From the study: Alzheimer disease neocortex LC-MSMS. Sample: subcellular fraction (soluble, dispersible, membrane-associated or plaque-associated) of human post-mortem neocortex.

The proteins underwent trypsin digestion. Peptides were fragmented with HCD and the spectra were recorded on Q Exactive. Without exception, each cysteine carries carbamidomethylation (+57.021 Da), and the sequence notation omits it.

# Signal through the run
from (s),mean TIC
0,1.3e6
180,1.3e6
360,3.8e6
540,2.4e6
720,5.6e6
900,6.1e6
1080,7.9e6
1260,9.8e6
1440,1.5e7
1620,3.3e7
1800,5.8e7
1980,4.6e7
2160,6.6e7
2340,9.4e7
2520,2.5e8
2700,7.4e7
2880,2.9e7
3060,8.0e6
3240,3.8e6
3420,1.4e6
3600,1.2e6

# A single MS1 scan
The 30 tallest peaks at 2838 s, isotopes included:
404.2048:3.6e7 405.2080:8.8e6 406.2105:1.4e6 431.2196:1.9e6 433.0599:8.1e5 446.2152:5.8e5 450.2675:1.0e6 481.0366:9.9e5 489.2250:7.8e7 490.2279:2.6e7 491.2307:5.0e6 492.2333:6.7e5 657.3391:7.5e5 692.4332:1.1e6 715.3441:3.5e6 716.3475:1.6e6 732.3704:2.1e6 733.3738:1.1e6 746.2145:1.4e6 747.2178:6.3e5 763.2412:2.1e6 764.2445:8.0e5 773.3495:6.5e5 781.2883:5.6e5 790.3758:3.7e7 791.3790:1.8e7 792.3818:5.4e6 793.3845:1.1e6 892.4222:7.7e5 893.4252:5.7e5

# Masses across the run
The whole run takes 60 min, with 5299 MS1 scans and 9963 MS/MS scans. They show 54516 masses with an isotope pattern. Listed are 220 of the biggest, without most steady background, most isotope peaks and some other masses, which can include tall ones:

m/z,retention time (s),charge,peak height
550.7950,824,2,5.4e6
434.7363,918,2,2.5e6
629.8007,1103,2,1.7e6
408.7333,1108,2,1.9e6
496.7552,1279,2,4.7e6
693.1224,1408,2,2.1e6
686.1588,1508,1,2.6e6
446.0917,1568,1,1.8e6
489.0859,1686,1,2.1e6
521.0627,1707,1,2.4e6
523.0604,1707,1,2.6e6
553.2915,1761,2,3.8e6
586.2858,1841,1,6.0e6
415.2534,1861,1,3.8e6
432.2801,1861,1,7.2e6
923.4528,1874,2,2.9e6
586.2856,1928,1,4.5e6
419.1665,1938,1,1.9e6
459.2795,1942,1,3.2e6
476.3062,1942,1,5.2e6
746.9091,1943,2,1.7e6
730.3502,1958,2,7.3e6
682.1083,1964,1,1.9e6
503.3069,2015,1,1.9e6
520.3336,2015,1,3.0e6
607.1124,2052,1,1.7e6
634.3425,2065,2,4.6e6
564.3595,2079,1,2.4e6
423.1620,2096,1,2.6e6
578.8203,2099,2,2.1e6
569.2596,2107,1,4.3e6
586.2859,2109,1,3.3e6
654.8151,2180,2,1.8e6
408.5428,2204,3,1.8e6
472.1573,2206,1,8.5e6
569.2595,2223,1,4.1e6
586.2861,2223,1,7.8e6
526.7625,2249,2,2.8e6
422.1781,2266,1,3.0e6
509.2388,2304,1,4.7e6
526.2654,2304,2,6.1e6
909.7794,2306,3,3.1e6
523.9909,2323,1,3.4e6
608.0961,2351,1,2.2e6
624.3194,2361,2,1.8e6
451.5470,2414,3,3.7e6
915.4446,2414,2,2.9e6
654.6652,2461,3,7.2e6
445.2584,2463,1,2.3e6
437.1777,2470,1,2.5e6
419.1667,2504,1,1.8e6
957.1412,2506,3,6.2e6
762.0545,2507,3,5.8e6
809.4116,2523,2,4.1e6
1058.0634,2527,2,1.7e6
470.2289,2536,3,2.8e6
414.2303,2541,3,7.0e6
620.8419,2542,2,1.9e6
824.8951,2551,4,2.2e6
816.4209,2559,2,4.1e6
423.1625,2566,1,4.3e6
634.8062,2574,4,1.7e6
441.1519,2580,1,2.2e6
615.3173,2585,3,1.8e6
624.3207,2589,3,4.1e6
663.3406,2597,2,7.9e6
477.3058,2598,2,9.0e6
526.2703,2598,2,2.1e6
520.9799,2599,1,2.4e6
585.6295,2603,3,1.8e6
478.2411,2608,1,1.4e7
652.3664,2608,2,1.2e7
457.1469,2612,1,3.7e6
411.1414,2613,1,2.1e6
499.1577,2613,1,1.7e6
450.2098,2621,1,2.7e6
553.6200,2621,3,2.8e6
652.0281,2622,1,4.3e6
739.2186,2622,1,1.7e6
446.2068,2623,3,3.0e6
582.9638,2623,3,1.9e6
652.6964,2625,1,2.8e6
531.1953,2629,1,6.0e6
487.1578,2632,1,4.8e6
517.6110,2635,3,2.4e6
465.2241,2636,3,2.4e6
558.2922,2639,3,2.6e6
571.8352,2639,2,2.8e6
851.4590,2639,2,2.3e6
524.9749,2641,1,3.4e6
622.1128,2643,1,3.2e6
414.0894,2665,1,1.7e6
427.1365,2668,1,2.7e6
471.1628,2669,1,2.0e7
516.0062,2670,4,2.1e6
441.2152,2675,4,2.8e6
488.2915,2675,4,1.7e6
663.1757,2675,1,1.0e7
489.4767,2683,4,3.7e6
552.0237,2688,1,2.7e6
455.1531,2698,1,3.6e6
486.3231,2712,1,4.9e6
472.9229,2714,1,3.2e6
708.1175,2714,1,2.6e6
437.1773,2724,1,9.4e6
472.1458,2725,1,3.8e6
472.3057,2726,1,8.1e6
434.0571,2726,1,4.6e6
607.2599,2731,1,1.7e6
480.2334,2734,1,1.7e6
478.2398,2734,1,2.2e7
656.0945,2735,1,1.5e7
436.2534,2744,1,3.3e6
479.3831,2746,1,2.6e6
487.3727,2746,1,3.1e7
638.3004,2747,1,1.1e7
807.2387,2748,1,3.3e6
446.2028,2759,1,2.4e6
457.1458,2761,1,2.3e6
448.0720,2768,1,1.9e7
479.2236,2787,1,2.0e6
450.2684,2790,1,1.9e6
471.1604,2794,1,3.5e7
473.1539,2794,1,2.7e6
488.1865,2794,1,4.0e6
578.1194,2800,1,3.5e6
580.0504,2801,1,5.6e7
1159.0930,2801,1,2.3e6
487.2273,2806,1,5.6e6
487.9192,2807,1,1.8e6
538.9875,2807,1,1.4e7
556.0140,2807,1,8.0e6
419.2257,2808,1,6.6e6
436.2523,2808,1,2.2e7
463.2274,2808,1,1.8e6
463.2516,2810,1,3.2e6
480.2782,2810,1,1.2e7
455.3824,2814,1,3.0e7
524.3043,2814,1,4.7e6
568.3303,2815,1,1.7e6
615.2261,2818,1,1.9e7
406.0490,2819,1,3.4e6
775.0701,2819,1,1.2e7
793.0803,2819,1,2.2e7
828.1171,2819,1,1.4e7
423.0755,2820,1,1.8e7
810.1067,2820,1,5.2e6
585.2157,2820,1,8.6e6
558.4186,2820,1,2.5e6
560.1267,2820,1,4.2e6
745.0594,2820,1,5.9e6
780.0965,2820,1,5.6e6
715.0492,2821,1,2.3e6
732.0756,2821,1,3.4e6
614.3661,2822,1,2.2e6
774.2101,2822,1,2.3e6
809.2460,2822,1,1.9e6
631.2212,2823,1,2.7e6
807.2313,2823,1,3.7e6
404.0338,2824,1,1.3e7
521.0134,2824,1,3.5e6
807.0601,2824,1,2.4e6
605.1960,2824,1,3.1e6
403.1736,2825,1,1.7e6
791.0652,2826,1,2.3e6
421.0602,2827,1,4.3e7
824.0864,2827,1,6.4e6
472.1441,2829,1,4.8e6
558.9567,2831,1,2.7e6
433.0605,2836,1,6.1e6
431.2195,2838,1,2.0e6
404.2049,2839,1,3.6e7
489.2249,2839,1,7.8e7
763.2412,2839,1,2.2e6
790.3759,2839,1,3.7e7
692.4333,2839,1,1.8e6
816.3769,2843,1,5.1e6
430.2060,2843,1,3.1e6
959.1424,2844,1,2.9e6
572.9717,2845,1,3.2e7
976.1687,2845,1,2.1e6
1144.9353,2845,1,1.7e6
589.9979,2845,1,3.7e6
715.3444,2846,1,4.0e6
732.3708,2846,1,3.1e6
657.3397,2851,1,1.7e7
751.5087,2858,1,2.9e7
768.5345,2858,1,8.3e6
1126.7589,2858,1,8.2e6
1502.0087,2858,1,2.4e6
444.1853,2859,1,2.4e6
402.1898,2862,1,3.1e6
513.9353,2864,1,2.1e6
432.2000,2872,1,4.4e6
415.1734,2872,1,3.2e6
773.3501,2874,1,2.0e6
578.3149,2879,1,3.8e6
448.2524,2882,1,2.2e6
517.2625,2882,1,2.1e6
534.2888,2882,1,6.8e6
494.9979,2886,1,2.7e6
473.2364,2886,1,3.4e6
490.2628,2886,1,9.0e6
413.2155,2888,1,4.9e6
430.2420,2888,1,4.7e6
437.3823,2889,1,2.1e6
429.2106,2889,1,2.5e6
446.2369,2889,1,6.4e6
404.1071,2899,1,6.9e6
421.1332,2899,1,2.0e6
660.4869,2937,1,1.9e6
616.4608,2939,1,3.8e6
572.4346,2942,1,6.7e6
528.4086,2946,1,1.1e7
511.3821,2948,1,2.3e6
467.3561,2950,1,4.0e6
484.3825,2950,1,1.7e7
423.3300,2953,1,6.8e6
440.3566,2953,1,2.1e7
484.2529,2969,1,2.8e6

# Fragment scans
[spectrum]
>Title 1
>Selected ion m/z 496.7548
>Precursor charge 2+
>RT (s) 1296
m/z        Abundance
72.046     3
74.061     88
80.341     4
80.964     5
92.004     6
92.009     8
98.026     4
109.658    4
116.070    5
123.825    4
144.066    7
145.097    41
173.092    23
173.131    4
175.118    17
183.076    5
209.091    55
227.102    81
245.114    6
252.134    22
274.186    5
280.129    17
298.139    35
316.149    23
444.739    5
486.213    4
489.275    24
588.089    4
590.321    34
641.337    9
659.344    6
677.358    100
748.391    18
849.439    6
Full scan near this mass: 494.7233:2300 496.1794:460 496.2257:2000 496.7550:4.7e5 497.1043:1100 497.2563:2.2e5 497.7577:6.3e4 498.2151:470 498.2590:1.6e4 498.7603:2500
Fragment ions: y1 at 175.12, y2 at 274.19, y4 at 489.28, y5 at 590.32, y6 at 677.36, y7 at 748.39, y8 at 849.44, b1 at 144.07, b2 at 245.11, b3 at 316.15, y6-H2O at 659.34, b2-H2O at 227.10, b3-H2O at 298.14, b5-H2O at 486.21, a1 at 116.07, internal TA-CO at 145.10, internal TA at 173.09, T immonium at 74.06
Assignment: (+42.01)-TTASTSQVR, probability 99%
Protein: Ferritin heavy chain (FTH1, P02794)

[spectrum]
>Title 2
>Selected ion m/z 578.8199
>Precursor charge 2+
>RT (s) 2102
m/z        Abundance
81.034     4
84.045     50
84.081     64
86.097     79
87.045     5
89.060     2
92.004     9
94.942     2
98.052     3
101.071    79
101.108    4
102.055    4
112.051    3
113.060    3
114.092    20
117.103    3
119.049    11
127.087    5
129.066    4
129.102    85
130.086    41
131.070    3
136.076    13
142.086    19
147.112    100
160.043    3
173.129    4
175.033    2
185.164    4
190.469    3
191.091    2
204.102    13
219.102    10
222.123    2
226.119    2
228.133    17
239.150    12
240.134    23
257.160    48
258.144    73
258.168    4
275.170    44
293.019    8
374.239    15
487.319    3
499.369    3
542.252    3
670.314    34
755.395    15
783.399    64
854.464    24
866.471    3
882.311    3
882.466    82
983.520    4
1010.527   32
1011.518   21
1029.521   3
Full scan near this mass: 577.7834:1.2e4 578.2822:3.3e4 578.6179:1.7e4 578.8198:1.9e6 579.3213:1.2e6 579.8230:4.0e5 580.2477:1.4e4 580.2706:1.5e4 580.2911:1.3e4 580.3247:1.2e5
Fragment ions: y1 at 147.11, y2 at 275.17, y3 at 374.24, y4 at 487.32, b1 at 142.09, b4 at 542.25, b5 at 670.31, b6 at 783.40, b7 at 882.47, b8 at 1010.53, y1-H2O at 129.10, y1-NH3 at 130.09, y2-H2O at 257.16, y2-NH3 at 258.14, a1 at 114.09, internal VQ at 228.13, E-H2O immonium at 84.05, K-NH3 immonium at 84.08, L/I immonium at 86.10, Q immonium at 101.07, K immonium at 101.11, E immonium at 102.06
Assignment: (+42.01)-VDREQLVQK, probability 80%
Protein: 14-3-3 protein gamma (YWHAG, P61981), if the peptide is right

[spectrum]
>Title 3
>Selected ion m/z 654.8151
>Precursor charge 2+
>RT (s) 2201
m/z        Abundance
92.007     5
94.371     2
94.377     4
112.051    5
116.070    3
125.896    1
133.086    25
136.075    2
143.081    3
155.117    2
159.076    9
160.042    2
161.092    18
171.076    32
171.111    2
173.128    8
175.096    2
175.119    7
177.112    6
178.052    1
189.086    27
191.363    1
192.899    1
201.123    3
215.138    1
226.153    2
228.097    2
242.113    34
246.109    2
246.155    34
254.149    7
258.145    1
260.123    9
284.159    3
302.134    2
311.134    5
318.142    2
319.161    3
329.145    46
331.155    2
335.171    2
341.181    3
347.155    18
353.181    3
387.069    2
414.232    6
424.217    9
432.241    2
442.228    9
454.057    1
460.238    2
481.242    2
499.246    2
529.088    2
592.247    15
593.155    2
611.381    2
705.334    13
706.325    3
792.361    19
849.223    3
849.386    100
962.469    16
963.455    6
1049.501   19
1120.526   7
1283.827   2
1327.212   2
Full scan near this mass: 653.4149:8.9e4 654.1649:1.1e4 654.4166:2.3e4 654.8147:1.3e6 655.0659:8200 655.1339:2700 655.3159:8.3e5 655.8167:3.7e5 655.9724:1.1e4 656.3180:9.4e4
Fragment ions: y1 at 175.12, y2 at 246.16, y5 at 592.25, y6 at 705.33, y7 at 792.36, y8 at 849.39, y9 at 962.47, y10 at 1049.50, b2 at 189.09, b3 at 260.12, b4 at 347.16, b5 at 460.24, b2-H2O at 171.08, b3-H2O at 242.11, b4-H2O at 329.15, b5-H2O at 442.23, b6-H2O at 499.25, a2 at 161.09, a4 at 319.16, a5 at 432.24, internal SA at 159.08, internal IG at 171.11, internal SI-CO at 173.13, internal SI at 201.12, internal SAS-H2O at 228.10, internal SAS at 246.11, internal SIG at 258.15
Assignment: TSASIGSLCADAR, probability 99%
Protein: Myelin proteolipid protein (PLP1, P60201)

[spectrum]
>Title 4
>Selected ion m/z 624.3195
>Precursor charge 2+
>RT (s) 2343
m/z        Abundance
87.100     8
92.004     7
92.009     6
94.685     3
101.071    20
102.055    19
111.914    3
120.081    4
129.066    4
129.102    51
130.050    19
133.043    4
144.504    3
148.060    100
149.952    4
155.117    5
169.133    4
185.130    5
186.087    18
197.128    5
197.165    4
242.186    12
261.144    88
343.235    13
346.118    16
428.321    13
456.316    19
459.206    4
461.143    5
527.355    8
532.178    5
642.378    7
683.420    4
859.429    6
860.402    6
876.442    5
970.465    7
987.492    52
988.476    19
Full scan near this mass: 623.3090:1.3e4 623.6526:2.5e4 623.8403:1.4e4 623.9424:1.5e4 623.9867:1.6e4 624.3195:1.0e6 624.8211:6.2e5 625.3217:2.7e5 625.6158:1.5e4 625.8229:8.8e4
Fragment ions: y1 at 148.06, y2 at 261.14, b2 at 242.19, b3 at 343.24, b4 at 456.32, b5 at 527.36, b6 at 642.38, b8 at 859.43, b9 at 987.49, y1-H2O at 130.05, b9-NH3 at 970.47, a4 at 428.32, internal IA at 185.13, internal GQ at 186.09, internal CGQ at 346.12, internal DCGQ at 461.14, Q immonium at 101.07, E immonium at 102.06, C(cam) immonium at 133.04
Assignment: KITIADCGQLE, probability 99%
Protein: Peptidyl-prolyl cis-trans isomerase A (PPIA, P62937)

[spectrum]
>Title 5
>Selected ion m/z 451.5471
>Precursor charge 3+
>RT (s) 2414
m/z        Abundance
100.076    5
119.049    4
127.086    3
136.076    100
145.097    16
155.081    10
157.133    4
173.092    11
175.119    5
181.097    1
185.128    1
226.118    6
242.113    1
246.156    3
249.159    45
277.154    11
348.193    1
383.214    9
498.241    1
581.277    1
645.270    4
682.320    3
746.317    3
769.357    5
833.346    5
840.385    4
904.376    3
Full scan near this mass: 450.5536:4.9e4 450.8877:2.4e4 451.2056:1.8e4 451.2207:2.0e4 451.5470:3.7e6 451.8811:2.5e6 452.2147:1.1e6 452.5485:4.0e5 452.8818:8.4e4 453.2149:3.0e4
Fragment ions: y1 at 175.12, y2 at 246.16, y3 at 383.21, y4 at 498.24, y5 at 645.27, y6 at 746.32, y7 at 833.35, b2 at 277.15, b3 at 348.19, y5-CH4SO at 581.28, y7-CH4SO at 769.36, a2 at 249.16, internal AT-CO at 145.10, internal AT-H2O at 155.08, internal LA-CO at 157.13, internal AT at 173.09, internal LA at 185.13, Y immonium at 136.08
Assignment: YLATASTM(+15.99)DHAR, probability 99%
Protein: Myelin basic protein (MBP, P02686)

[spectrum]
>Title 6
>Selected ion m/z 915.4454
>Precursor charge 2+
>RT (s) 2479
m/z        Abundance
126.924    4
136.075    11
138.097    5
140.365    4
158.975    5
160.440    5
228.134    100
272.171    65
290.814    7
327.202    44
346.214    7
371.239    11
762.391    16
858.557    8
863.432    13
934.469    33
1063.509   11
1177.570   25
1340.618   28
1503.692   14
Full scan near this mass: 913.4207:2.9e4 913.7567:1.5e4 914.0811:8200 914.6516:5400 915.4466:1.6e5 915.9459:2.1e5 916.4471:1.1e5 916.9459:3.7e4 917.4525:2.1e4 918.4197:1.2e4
Fragment ions: y2 at 272.17, y3 at 371.24, y7 at 762.39, y8 at 863.43, y9 at 934.47, y10 at 1063.51, y11 at 1177.57, y12 at 1340.62, y13 at 1503.69, b2 at 228.13, b3 at 327.20, Y immonium at 136.08
Assignment: INVYYNEATGGNYVPR, probability 99%
Protein: Tubulin beta-4A chain (TUBB4A, P04350)

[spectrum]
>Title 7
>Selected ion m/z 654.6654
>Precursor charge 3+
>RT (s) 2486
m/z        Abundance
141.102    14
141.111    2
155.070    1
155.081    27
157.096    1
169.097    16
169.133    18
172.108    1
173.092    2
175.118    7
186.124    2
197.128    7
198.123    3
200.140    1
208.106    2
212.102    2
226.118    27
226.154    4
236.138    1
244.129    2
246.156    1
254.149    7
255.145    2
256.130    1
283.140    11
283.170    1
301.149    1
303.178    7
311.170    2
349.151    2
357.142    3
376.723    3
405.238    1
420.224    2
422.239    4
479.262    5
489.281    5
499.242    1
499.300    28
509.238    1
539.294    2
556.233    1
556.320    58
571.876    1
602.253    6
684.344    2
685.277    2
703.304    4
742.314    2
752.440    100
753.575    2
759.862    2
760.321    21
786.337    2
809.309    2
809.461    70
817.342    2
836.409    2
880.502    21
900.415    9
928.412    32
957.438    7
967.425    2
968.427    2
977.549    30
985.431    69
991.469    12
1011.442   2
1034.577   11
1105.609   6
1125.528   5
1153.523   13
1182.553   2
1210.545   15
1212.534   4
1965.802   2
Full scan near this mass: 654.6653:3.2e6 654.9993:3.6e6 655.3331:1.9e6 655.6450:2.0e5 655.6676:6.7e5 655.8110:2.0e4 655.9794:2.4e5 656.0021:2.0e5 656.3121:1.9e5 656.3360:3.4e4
Fragment ions: y1 at 175.12, y2 at 246.16, y3 at 303.18, y5 at 499.30, y6 at 556.32, y8 at 752.44, y8++ at 376.72, y9 at 809.46, y9++ at 405.24, y10 at 880.50, y11 at 977.55, y11++ at 489.28, y12 at 1034.58, y13 at 1105.61, b6 at 602.25, b7 at 703.30, b8 at 760.32, b10 at 928.41, b11 at 985.43, b13 at 1153.52, b14 at 1210.55, y6-NH3 at 539.29, b8-H2O at 742.31, b11-H2O at 967.43, a10 at 900.42, a11 at 957.44, a13 at 1125.53, a14 at 1182.55, internal PA-CO at 141.10, internal GP at 155.08, internal VG at 157.10, internal PA at 169.10, internal PV-CO at 169.13, internal PV at 197.13, internal GPA at 226.12, internal GPV at 254.15, internal TGP at 256.13, internal GPAG at 283.14, internal GPVG at 311.17, internal PAGPV at 422.24, internal PAGPVG at 479.26
Assignment: SGDRGETGPAGPAGPVGPVGAR, probability 99%
Protein: Collagen alpha-1(I) chain (COL1A1, P02452)

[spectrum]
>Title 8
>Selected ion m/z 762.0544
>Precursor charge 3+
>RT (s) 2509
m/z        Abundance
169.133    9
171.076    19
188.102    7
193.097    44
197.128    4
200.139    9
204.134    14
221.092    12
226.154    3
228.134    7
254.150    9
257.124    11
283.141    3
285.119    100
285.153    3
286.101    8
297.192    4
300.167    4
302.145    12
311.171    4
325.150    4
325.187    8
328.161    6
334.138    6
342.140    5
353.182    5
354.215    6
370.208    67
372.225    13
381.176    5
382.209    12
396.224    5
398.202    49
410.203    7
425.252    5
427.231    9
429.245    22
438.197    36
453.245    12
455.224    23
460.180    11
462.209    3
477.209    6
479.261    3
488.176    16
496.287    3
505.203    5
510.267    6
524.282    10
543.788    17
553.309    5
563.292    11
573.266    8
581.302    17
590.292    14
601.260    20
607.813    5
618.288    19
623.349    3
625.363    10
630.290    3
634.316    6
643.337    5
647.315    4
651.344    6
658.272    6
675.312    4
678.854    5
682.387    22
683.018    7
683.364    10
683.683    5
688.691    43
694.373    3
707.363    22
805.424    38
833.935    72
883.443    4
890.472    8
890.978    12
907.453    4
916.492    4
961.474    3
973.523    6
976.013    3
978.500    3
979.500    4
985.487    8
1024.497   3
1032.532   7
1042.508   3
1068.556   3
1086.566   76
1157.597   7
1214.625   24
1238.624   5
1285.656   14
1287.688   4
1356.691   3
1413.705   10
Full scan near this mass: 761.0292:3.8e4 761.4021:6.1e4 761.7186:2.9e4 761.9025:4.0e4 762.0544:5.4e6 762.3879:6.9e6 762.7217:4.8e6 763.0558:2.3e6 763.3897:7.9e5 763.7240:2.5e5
Fragment ions: y2 at 204.13, y4 at 372.23, y5 at 429.25, y7 at 625.36, y8 at 682.39, y10 at 916.49, y11 at 973.52, y12 at 1086.57, y12++ at 543.79, y13 at 1157.60, y14 at 1214.63, y14++ at 607.81, y15 at 1285.66, y15++ at 643.34, y16 at 1356.69, y16++ at 678.85, y17 at 1413.71, y17++ at 707.36, y19++ at 805.42, y20++ at 833.94, y21++ at 890.47, y23++ at 976.01, y24++ at 1032.53, y24+++ at 688.69, b2 at 221.09, b3 at 334.14, b5 at 505.20, b6 at 618.29, b7 at 675.31, y4-H2O at 354.22, b5-NH3 at 488.18, b6-NH3 at 601.26, b7-NH3 at 658.27, a2 at 193.10, a5 at 477.21, a6 at 590.29, a7 at 647.32, internal PV-CO at 169.13, internal P(+15.99)G at 171.08, internal PV at 197.13, internal NI-CO at 200.14, internal NI at 228.13, internal GPV at 254.15, internal GAAG at 257.12, internal GPAG at 283.14, internal P(+15.99)GN at 285.12, internal GNI at 285.15, internal GPVG at 311.17, internal PVGA at 325.19, internal NIGP at 382.21, internal PVGAA at 396.22, internal P(+15.99)GNI at 398.20, internal PVGAAG at 453.25, internal P(+15.99)GNIG at 455.22, internal P(+15.99)GPHG at 462.21, internal PVGPAG at 479.26, y21++ 13C at 890.98
Assignment: GYP(+15.99)GNIGPVGAAGAP(+15.99)GPHGPVGPAGK, probability 90%
Protein: Collagen alpha-2(I) chain (COL1A2, P08123)

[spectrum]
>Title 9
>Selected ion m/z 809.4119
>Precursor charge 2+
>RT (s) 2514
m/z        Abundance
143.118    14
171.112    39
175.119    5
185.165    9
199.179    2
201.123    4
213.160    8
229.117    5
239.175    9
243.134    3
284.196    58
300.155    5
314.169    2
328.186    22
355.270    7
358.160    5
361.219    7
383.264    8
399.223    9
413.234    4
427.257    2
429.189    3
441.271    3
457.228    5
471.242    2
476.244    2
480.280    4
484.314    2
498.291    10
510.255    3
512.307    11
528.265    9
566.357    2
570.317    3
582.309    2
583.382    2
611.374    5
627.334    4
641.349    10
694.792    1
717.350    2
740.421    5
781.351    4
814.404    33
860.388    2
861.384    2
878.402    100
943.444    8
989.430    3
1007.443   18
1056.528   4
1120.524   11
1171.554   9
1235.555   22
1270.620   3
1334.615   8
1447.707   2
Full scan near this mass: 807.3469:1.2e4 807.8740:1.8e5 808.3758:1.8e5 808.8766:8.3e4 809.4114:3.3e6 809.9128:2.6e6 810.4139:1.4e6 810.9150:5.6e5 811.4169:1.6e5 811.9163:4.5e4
Fragment ions: y1 at 175.12, y3 at 361.22, y4 at 476.24, y7 at 781.35, y8 at 878.40, y9 at 1007.44, y10 at 1120.52, y11 at 1235.56, y12 at 1334.62, y13 at 1447.71, b2 at 171.11, b3 at 284.20, b4 at 383.26, b5 at 498.29, b6 at 611.37, b7 at 740.42, y7-CH4SO at 717.35, y8-CH4SO at 814.40, y8-H2O at 860.39, y9-CH4SO at 943.44, y9-H2O at 989.43, y10-CH4SO at 1056.53, y11-CH4SO at 1171.55, y12-CH4SO at 1270.62, b5-H2O at 480.28, a2 at 143.12, a4 at 355.27, a6 at 583.38, internal VL-CO at 185.17, internal DL-CO at 201.12, internal VL at 213.16, internal DL at 229.12, internal LE at 243.13, internal LVD at 328.19, internal DLE at 358.16, internal VLVD at 427.26, internal LVDL at 441.27, internal VDLE at 457.23, y8-H2O 13C at 861.38
Assignment: AVLVDLEPGTM(+15.99)DSVR, probability 98%
Protein: Tubulin beta-4B chain (TUBB4B, P68371) (or a close relative)

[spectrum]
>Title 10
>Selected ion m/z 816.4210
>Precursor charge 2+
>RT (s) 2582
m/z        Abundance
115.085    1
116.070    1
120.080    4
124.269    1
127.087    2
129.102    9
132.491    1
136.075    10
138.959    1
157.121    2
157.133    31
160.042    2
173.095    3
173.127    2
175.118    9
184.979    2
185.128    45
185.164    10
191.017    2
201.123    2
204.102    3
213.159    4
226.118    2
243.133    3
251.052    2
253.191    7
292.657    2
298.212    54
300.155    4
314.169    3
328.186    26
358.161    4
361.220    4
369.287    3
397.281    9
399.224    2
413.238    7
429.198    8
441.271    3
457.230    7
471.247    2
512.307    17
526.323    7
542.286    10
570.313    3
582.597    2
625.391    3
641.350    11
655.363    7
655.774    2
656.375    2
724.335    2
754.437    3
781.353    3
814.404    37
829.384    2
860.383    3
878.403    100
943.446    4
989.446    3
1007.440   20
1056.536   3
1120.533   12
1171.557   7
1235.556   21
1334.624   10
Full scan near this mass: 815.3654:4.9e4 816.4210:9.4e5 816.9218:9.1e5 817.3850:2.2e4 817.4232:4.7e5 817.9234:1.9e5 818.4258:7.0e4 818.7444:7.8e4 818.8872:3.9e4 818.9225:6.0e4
Fragment ions: y1 at 175.12, y3 at 361.22, y6 at 724.34, y7 at 781.35, y8 at 878.40, y9 at 1007.44, y10 at 1120.53, y11 at 1235.56, y12 at 1334.62, b2 at 185.13, b3 at 298.21, b4 at 397.28, b5 at 512.31, b6 at 625.39, b7 at 754.44, y8-CH4SO at 814.40, y9-CH4SO at 943.45, y10-CH4SO at 1056.54, y11-CH4SO at 1171.56, a2 at 157.13, a4 at 369.29, internal LV-CO at 185.16, internal LV at 213.16, internal LE at 243.13, internal LVD at 328.19, internal DLE at 358.16, internal ILVD at 441.27, internal VDLE at 457.23
Assignment: AILVDLEPGTM(+15.99)DSVR, probability 99%
Protein: Tubulin beta-3 chain (TUBB3, Q13509) (or a close relative)

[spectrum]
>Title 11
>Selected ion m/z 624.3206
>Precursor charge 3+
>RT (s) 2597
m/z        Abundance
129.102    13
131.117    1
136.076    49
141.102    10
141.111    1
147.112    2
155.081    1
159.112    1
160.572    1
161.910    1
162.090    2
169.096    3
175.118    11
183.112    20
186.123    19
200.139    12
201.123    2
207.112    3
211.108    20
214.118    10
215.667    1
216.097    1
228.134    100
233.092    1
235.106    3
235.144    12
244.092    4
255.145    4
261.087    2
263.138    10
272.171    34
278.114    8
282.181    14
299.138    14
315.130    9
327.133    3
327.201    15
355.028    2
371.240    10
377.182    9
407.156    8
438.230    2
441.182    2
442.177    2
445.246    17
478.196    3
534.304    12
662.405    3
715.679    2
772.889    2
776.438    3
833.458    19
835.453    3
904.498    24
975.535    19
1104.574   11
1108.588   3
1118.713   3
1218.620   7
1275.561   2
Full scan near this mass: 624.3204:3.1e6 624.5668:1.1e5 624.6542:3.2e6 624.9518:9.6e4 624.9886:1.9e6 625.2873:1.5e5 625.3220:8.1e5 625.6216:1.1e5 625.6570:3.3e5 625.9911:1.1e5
Fragment ions: y1 at 175.12, y2 at 272.17, y3 at 371.24, y3++ at 186.12, y4 at 534.30, y5 at 662.41, y6 at 776.44, y7 at 833.46, y8 at 904.50, y9 at 975.54, y10 at 1104.57, y11 at 1218.62, b2 at 228.13, b3 at 327.20, y2-NH3 at 255.15, b2-NH3 at 211.11, a2 at 200.14, internal NV at 214.12, internal NE-CO at 216.10, internal VY-CO at 235.14, internal NE at 244.09, internal VY at 263.14, internal YN at 278.11, internal YY-CO at 299.14, internal NEA at 315.13, internal YY at 327.13, internal NVY at 377.18, internal YNE at 407.16, internal YNEA at 478.20, Y immonium at 136.08
Assignment: INVYYNEAAGNKYVPR, probability 99%
Protein: Tubulin beta-2A chain (TUBB2A, Q13885)

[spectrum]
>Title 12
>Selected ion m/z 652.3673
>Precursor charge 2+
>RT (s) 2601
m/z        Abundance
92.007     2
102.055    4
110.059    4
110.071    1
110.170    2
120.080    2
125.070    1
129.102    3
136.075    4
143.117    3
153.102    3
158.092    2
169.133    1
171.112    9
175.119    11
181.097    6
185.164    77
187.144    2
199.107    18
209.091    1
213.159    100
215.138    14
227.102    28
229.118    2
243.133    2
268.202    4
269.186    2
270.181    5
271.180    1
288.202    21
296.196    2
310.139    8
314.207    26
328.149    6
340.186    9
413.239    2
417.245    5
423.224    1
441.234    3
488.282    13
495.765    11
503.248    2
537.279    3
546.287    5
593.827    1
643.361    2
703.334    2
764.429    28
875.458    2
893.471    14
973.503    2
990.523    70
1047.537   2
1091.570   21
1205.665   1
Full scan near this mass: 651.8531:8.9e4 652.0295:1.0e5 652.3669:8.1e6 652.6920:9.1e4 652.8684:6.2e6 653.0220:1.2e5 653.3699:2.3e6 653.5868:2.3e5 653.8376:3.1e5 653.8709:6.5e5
Fragment ions: y1 at 175.12, y2 at 288.20, y3 at 417.25, y4 at 488.28, y6 at 764.43, y7 at 893.47, y8 at 990.52, y8++ at 495.77, y9 at 1091.57, y9++ at 546.29, b2 at 213.16, b3 at 314.21, y1-NH3 at 158.09, y7-H2O at 875.46, y8-NH3 at 973.50, y9-H2O++ at 537.28, y10-H2O++ at 593.83, b3-H2O at 296.20, a2 at 185.16, p-H2O++ at 643.36, internal TP-CO at 171.11, internal TP-H2O at 181.10, internal LT-CO at 187.14, internal TP at 199.11, internal PE-H2O at 209.09, internal LT at 215.14, internal PE at 227.10, internal EL at 243.13, internal TPE-H2O at 310.14, internal TPE at 328.15, internal PEL at 340.19, internal LTPE at 441.23, internal PELY at 503.25, E immonium at 102.06, Y immonium at 136.08
Assignment: VLTPELYAELR, probability 99%
Protein: Creatine kinase B-type (CKB, P12277)

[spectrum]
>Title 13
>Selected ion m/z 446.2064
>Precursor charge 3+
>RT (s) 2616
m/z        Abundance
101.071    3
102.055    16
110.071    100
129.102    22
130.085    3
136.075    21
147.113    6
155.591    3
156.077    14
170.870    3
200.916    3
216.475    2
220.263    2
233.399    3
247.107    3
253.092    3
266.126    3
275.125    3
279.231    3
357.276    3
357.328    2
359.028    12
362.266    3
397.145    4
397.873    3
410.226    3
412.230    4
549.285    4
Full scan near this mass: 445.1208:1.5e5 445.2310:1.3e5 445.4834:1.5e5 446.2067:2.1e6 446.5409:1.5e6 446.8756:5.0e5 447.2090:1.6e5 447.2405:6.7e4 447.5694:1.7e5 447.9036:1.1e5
Fragment ions: y1 at 147.11, y3 at 412.23, y4 at 549.29, b2 at 253.09, b4 at 397.15, y1-H2O at 129.10, y1-NH3 at 130.09, internal HH at 275.13, Q immonium at 101.07, E immonium at 102.06, H immonium at 110.07, Y immonium at 136.08
Assignment: HDSGYEVHHQK, probability 99%
Protein: Amyloid-beta precursor protein (APP, P05067)

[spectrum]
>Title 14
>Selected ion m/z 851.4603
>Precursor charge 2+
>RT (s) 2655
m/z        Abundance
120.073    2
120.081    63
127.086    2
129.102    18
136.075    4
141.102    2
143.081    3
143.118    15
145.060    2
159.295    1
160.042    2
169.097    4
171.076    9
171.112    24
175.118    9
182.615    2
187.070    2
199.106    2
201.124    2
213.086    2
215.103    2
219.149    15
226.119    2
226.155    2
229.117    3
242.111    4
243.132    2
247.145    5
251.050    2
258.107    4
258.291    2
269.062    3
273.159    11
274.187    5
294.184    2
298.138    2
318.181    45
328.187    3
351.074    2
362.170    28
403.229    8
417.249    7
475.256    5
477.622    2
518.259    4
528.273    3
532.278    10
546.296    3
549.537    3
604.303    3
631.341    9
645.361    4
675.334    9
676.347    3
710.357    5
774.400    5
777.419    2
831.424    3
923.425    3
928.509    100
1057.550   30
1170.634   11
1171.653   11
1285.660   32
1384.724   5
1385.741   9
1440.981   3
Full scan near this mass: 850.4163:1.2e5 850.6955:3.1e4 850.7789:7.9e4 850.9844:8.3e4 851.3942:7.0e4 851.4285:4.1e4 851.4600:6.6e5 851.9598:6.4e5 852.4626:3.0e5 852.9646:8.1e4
Fragment ions: y1 at 175.12, y2 at 274.19, y3 at 403.23, y4 at 518.26, y5 at 631.34, y8 at 928.51, y9 at 1057.55, y10 at 1170.63, y11 at 1285.66, y12 at 1384.72, b2 at 171.11, b3 at 318.18, b4 at 417.25, b5 at 532.28, b6 at 645.36, b7 at 774.40, a2 at 143.12, internal PT at 199.11, internal TV at 201.12, internal VD at 215.10, internal VF-CO at 219.15, internal DL at 229.12, internal LE at 243.13, internal VF at 247.15, internal VDL at 328.19, internal FVD at 362.17, internal FVDL at 475.26, F immonium at 120.08
Assignment: AVFVDLEPTVIDEVR, probability 99%
Protein: Tubulin alpha-1A chain (TUBA1A, Q71U36) (or a close relative)

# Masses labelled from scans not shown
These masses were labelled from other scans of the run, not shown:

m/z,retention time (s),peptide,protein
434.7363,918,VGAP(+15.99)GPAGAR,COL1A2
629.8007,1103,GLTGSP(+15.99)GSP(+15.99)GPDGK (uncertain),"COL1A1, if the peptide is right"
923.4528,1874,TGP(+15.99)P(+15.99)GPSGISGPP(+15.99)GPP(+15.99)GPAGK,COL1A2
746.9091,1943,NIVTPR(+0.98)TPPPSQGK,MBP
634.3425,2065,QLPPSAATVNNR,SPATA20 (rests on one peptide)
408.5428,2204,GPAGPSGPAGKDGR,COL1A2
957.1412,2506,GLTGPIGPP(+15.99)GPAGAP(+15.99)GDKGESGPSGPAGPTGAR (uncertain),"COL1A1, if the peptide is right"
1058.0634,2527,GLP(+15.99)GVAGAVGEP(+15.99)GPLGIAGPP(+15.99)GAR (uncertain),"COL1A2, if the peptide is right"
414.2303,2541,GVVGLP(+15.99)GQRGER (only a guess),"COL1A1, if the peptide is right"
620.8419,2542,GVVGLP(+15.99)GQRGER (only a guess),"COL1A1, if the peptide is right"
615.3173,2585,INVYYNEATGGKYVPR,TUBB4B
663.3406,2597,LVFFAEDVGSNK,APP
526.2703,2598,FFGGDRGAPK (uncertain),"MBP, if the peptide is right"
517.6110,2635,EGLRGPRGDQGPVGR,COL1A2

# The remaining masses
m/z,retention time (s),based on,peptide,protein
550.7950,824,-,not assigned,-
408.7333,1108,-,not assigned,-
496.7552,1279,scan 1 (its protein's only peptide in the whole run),(+42.01)-TTASTSQVR,FTH1 (rests on one peptide)
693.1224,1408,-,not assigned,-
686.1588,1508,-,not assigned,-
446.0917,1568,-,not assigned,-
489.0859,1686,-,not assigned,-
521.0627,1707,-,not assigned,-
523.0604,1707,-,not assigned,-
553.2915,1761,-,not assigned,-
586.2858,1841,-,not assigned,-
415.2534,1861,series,"likely an ethoxylated polymer, one of a series 44.026 Da apart in neutral mass",-
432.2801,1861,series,"likely an ethoxylated polymer, one of a series 44.026 Da apart in neutral mass",-
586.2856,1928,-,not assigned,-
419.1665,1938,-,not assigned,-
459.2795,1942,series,"likely an ethoxylated polymer, one of a series 44.026 Da apart in neutral mass",-
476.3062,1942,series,"likely an ethoxylated polymer, one of a series 44.026 Da apart in neutral mass",-
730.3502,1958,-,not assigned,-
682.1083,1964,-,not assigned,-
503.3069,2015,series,"likely an ethoxylated polymer, one of a series 44.026 Da apart in neutral mass",-
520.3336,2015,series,"likely an ethoxylated polymer, one of a series 44.026 Da apart in neutral mass",-
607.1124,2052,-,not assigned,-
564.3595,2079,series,"likely an ethoxylated polymer, one of a series 44.026 Da apart in neutral mass",-
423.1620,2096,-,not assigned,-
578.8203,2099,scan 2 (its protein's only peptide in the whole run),(+42.01)-VDREQLVQK (uncertain),"YWHAG, if the peptide is right (rests on one peptide)"
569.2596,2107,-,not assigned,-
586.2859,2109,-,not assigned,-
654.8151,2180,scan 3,TSASIGSLCADAR,PLP1
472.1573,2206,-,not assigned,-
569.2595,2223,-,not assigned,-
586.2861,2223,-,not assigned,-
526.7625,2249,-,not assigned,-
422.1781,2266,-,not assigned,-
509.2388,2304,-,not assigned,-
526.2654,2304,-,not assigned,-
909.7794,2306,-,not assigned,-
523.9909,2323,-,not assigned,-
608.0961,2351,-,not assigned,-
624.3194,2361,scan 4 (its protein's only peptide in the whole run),KITIADCGQLE,PPIA (rests on one peptide)
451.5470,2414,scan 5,YLATASTM(+15.99)DHAR,MBP
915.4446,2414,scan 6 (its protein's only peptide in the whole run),INVYYNEATGGNYVPR,TUBB4A (rests on one peptide)
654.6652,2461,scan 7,SGDRGETGPAGPAGPVGPVGAR,COL1A1
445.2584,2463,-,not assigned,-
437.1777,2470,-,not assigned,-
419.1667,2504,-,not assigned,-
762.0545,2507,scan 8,GYP(+15.99)GNIGPVGAAGAP(+15.99)GPHGPVGPAGK,COL1A2
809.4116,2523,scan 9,AVLVDLEPGTM(+15.99)DSVR,TUBB4B (or a close relative)
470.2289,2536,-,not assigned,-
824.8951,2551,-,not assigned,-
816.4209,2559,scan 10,AILVDLEPGTM(+15.99)DSVR,TUBB3 (or a close relative)
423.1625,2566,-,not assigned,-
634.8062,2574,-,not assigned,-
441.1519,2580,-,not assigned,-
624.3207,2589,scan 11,INVYYNEAAGNKYVPR,TUBB2A
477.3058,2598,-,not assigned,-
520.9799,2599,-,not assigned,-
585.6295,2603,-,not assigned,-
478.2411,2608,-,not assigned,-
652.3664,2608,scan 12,VLTPELYAELR,CKB
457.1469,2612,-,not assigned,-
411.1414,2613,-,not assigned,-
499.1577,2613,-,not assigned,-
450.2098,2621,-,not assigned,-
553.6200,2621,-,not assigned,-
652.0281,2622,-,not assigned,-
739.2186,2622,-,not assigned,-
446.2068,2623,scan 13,HDSGYEVHHQK,APP
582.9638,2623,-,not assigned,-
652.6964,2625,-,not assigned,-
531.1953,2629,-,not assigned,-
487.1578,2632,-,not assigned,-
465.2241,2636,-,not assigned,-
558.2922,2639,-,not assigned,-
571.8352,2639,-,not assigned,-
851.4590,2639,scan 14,AVFVDLEPTVIDEVR,TUBA1A (or a close relative)
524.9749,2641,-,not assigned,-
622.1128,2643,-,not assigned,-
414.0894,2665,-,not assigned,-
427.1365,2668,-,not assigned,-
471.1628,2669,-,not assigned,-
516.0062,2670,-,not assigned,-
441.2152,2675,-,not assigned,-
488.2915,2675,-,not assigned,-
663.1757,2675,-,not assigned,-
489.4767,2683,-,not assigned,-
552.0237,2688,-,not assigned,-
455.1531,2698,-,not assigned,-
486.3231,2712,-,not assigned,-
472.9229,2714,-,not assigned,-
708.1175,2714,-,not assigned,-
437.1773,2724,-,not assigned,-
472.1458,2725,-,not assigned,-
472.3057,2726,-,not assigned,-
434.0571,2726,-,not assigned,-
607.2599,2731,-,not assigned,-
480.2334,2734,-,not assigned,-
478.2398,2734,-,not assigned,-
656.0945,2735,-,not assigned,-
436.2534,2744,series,"likely an ethoxylated polymer, one of a series 44.026 Da apart in neutral mass",-
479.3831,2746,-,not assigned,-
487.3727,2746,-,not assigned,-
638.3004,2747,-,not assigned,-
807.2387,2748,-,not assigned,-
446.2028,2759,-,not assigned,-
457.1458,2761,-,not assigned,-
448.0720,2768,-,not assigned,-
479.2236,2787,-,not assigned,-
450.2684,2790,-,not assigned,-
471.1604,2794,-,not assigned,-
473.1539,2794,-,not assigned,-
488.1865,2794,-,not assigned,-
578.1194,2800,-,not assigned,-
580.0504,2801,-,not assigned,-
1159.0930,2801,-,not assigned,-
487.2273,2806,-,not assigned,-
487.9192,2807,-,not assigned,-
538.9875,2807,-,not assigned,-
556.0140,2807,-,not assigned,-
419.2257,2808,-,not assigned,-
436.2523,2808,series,"likely an ethoxylated polymer, one of a series 44.026 Da apart in neutral mass",-
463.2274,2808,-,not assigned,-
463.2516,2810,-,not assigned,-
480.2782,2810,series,"likely an ethoxylated polymer, one of a series 44.026 Da apart in neutral mass",-
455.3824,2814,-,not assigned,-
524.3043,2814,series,"likely an ethoxylated polymer, one of a series 44.026 Da apart in neutral mass",-
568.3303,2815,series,"likely an ethoxylated polymer, one of a series 44.026 Da apart in neutral mass",-
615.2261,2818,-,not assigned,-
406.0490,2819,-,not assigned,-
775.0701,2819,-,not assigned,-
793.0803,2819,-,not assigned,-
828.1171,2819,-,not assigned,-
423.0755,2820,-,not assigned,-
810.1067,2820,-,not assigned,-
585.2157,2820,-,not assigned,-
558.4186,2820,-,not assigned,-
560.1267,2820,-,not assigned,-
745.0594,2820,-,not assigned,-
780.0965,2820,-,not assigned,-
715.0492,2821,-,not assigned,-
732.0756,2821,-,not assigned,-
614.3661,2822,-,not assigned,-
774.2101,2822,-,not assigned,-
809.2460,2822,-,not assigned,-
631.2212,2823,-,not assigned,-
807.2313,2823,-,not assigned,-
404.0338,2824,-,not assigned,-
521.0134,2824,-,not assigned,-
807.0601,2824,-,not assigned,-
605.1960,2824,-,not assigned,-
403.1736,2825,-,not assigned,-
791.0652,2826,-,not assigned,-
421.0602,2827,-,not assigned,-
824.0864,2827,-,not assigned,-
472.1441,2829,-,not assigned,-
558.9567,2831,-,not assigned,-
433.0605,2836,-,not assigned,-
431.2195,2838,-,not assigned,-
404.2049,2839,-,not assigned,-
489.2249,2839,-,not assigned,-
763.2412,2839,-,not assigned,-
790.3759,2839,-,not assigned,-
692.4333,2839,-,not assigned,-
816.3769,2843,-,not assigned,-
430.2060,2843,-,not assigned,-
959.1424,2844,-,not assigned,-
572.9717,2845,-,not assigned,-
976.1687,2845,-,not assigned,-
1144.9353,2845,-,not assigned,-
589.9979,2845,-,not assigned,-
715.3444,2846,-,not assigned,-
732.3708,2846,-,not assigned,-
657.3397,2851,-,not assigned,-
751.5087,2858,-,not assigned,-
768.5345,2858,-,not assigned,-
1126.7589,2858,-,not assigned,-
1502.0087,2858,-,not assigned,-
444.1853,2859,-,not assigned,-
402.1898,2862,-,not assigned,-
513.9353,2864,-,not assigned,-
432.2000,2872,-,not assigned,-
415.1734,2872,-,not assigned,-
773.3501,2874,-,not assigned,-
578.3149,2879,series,"likely an ethoxylated polymer, one of a series 44.026 Da apart in neutral mass",-
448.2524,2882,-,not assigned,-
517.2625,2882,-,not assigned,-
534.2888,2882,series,"likely an ethoxylated polymer, one of a series 44.026 Da apart in neutral mass",-
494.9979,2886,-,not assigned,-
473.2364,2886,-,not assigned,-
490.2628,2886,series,"likely an ethoxylated polymer, one of a series 44.026 Da apart in neutral mass",-
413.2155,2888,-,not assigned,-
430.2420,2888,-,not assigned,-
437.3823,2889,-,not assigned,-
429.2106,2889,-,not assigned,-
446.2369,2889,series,"likely an ethoxylated polymer, one of a series 44.026 Da apart in neutral mass",-
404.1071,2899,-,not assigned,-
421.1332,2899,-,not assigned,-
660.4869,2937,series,"likely an ethoxylated polymer, one of a series 44.026 Da apart in neutral mass",-
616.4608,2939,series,"likely an ethoxylated polymer, one of a series 44.026 Da apart in neutral mass",-
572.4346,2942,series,"likely an ethoxylated polymer, one of a series 44.026 Da apart in neutral mass",-
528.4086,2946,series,"likely an ethoxylated polymer, one of a series 44.026 Da apart in neutral mass",-
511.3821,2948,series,"likely an ethoxylated polymer, one of a series 44.026 Da apart in neutral mass",-
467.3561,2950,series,"likely an ethoxylated polymer, one of a series 44.026 Da apart in neutral mass",-
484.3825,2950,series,"likely an ethoxylated polymer, one of a series 44.026 Da apart in neutral mass",-
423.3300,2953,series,"likely an ethoxylated polymer, one of a series 44.026 Da apart in neutral mass",-
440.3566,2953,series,"likely an ethoxylated polymer, one of a series 44.026 Da apart in neutral mass",-
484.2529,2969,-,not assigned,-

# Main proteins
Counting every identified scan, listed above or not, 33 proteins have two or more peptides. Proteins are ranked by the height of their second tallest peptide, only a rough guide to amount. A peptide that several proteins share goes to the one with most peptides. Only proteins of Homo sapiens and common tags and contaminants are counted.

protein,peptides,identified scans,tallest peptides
"Collagen alpha-1(I) chain (COL1A1, P02452)",7,40,7.2e6 7.0e6 6.2e6
"Actin, cytoplasmic 1 (ACTB, P60709)",10,61,4.9e6 4.0e6 3.3e6
"Myelin basic protein (MBP, P02686)",8,67,6.5e6 3.7e6 2.1e6
"Collagen alpha-2(I) chain (COL1A2, P08123)",11,77,5.8e6 3.3e6 2.9e6
"Amyloid-beta precursor protein (APP, P05067)",2,8,7.9e6 3.0e6
"Tubulin beta-4B chain (TUBB4B, P68371)",3,15,4.1e6 1.8e6 3.3e5
"Neurofilament medium polypeptide (NEFM, P07197)",7,19,1.4e6 1.3e6 1.0e6
"Tubulin beta-3 chain (TUBB3, Q13509) (or a close relative)",4,14,4.1e6 1.2e6 1.1e6
"Versican core protein (VCAN, P13611)",2,4,1.0e6 8.9e5
"Collagen alpha-2(IV) chain (COL4A2, P08572)",2,10,1.2e6 6.2e5
"Myelin proteolipid protein (PLP1, P60201)",2,21,1.8e6 6.0e5
"Tubulin alpha-1A chain (TUBA1A, Q71U36) (or a close relative)",4,14,2.3e6 5.9e5 3.7e5
"Creatine kinase B-type (CKB, P12277)",4,7,1.2e7 5.5e5 2.8e5
"Neurofilament light polypeptide (NEFL, P07196)",6,21,6.2e5 5.3e5 5.1e5
"Brain acid soluble protein 1 (BASP1, P80723)",4,12,9.3e5 5.0e5 2.2e5
"Cytochrome c oxidase subunit 5B, mitochondrial (COX5B, P10606)",2,5,5.2e5 4.9e5
"ATP synthase F(1) complex subunit alpha, mitochondrial (ATP5F1A, P25705)",3,6,6.7e5 4.8e5 1.9e5
"Calmodulin-1 (CALM1, P0DP23)",3,7,5.9e5 4.5e5 1.9e5
"Calcium/calmodulin-dependent protein kinase type II subunit alpha (CAMK2A, Q9UQM7)",2,14,7.6e5 3.5e5
"Alpha-internexin (INA, Q16352)",2,7,4.1e5 3.3e5
"Synapsin-1 (SYN1, P17600)",3,8,3.8e5 2.9e5 1.9e5
"Cofilin-1 (CFL1, P23528)",2,4,6.6e5 2.8e5
"Dihydropyrimidinase-related protein 2 (DPYSL2, Q16555)",2,5,2.9e5 2.7e5
"Vesicle-associated membrane protein 2 (VAMP2, P63027)",2,7,3.0e5 2.1e5
"ATP synthase F(1) complex subunit beta, mitochondrial (ATP5F1B, P06576)",2,6,9.8e5 2.0e5
"Synaptosomal-associated protein 25 (SNAP25, P60880)",2,3,2.9e5 1.9e5
"FXYD domain-containing ion transport regulator 7 (FXYD7, P58549)",2,7,3.3e5 1.8e5
"Histone H1.4 (H1-4, P10412)",2,2,4.5e5 1.6e5
"Heterogeneous nuclear ribonucleoproteins C1/C2 (HNRNPC, P07910)",2,6,2.8e5 1.4e5
"Clusterin (CLU, P10909)",2,5,3.0e5 1.3e5
"Tubulin beta-2A chain (TUBB2A, Q13885)",2,7,4.1e6 0
"Hemoglobin subunit beta (HBB, P68871)",2,4,2.6e5 0
"Keratin, type II cytoskeletal 1 (KRT1, P04264), a common contaminant",2,4,2.7e5 0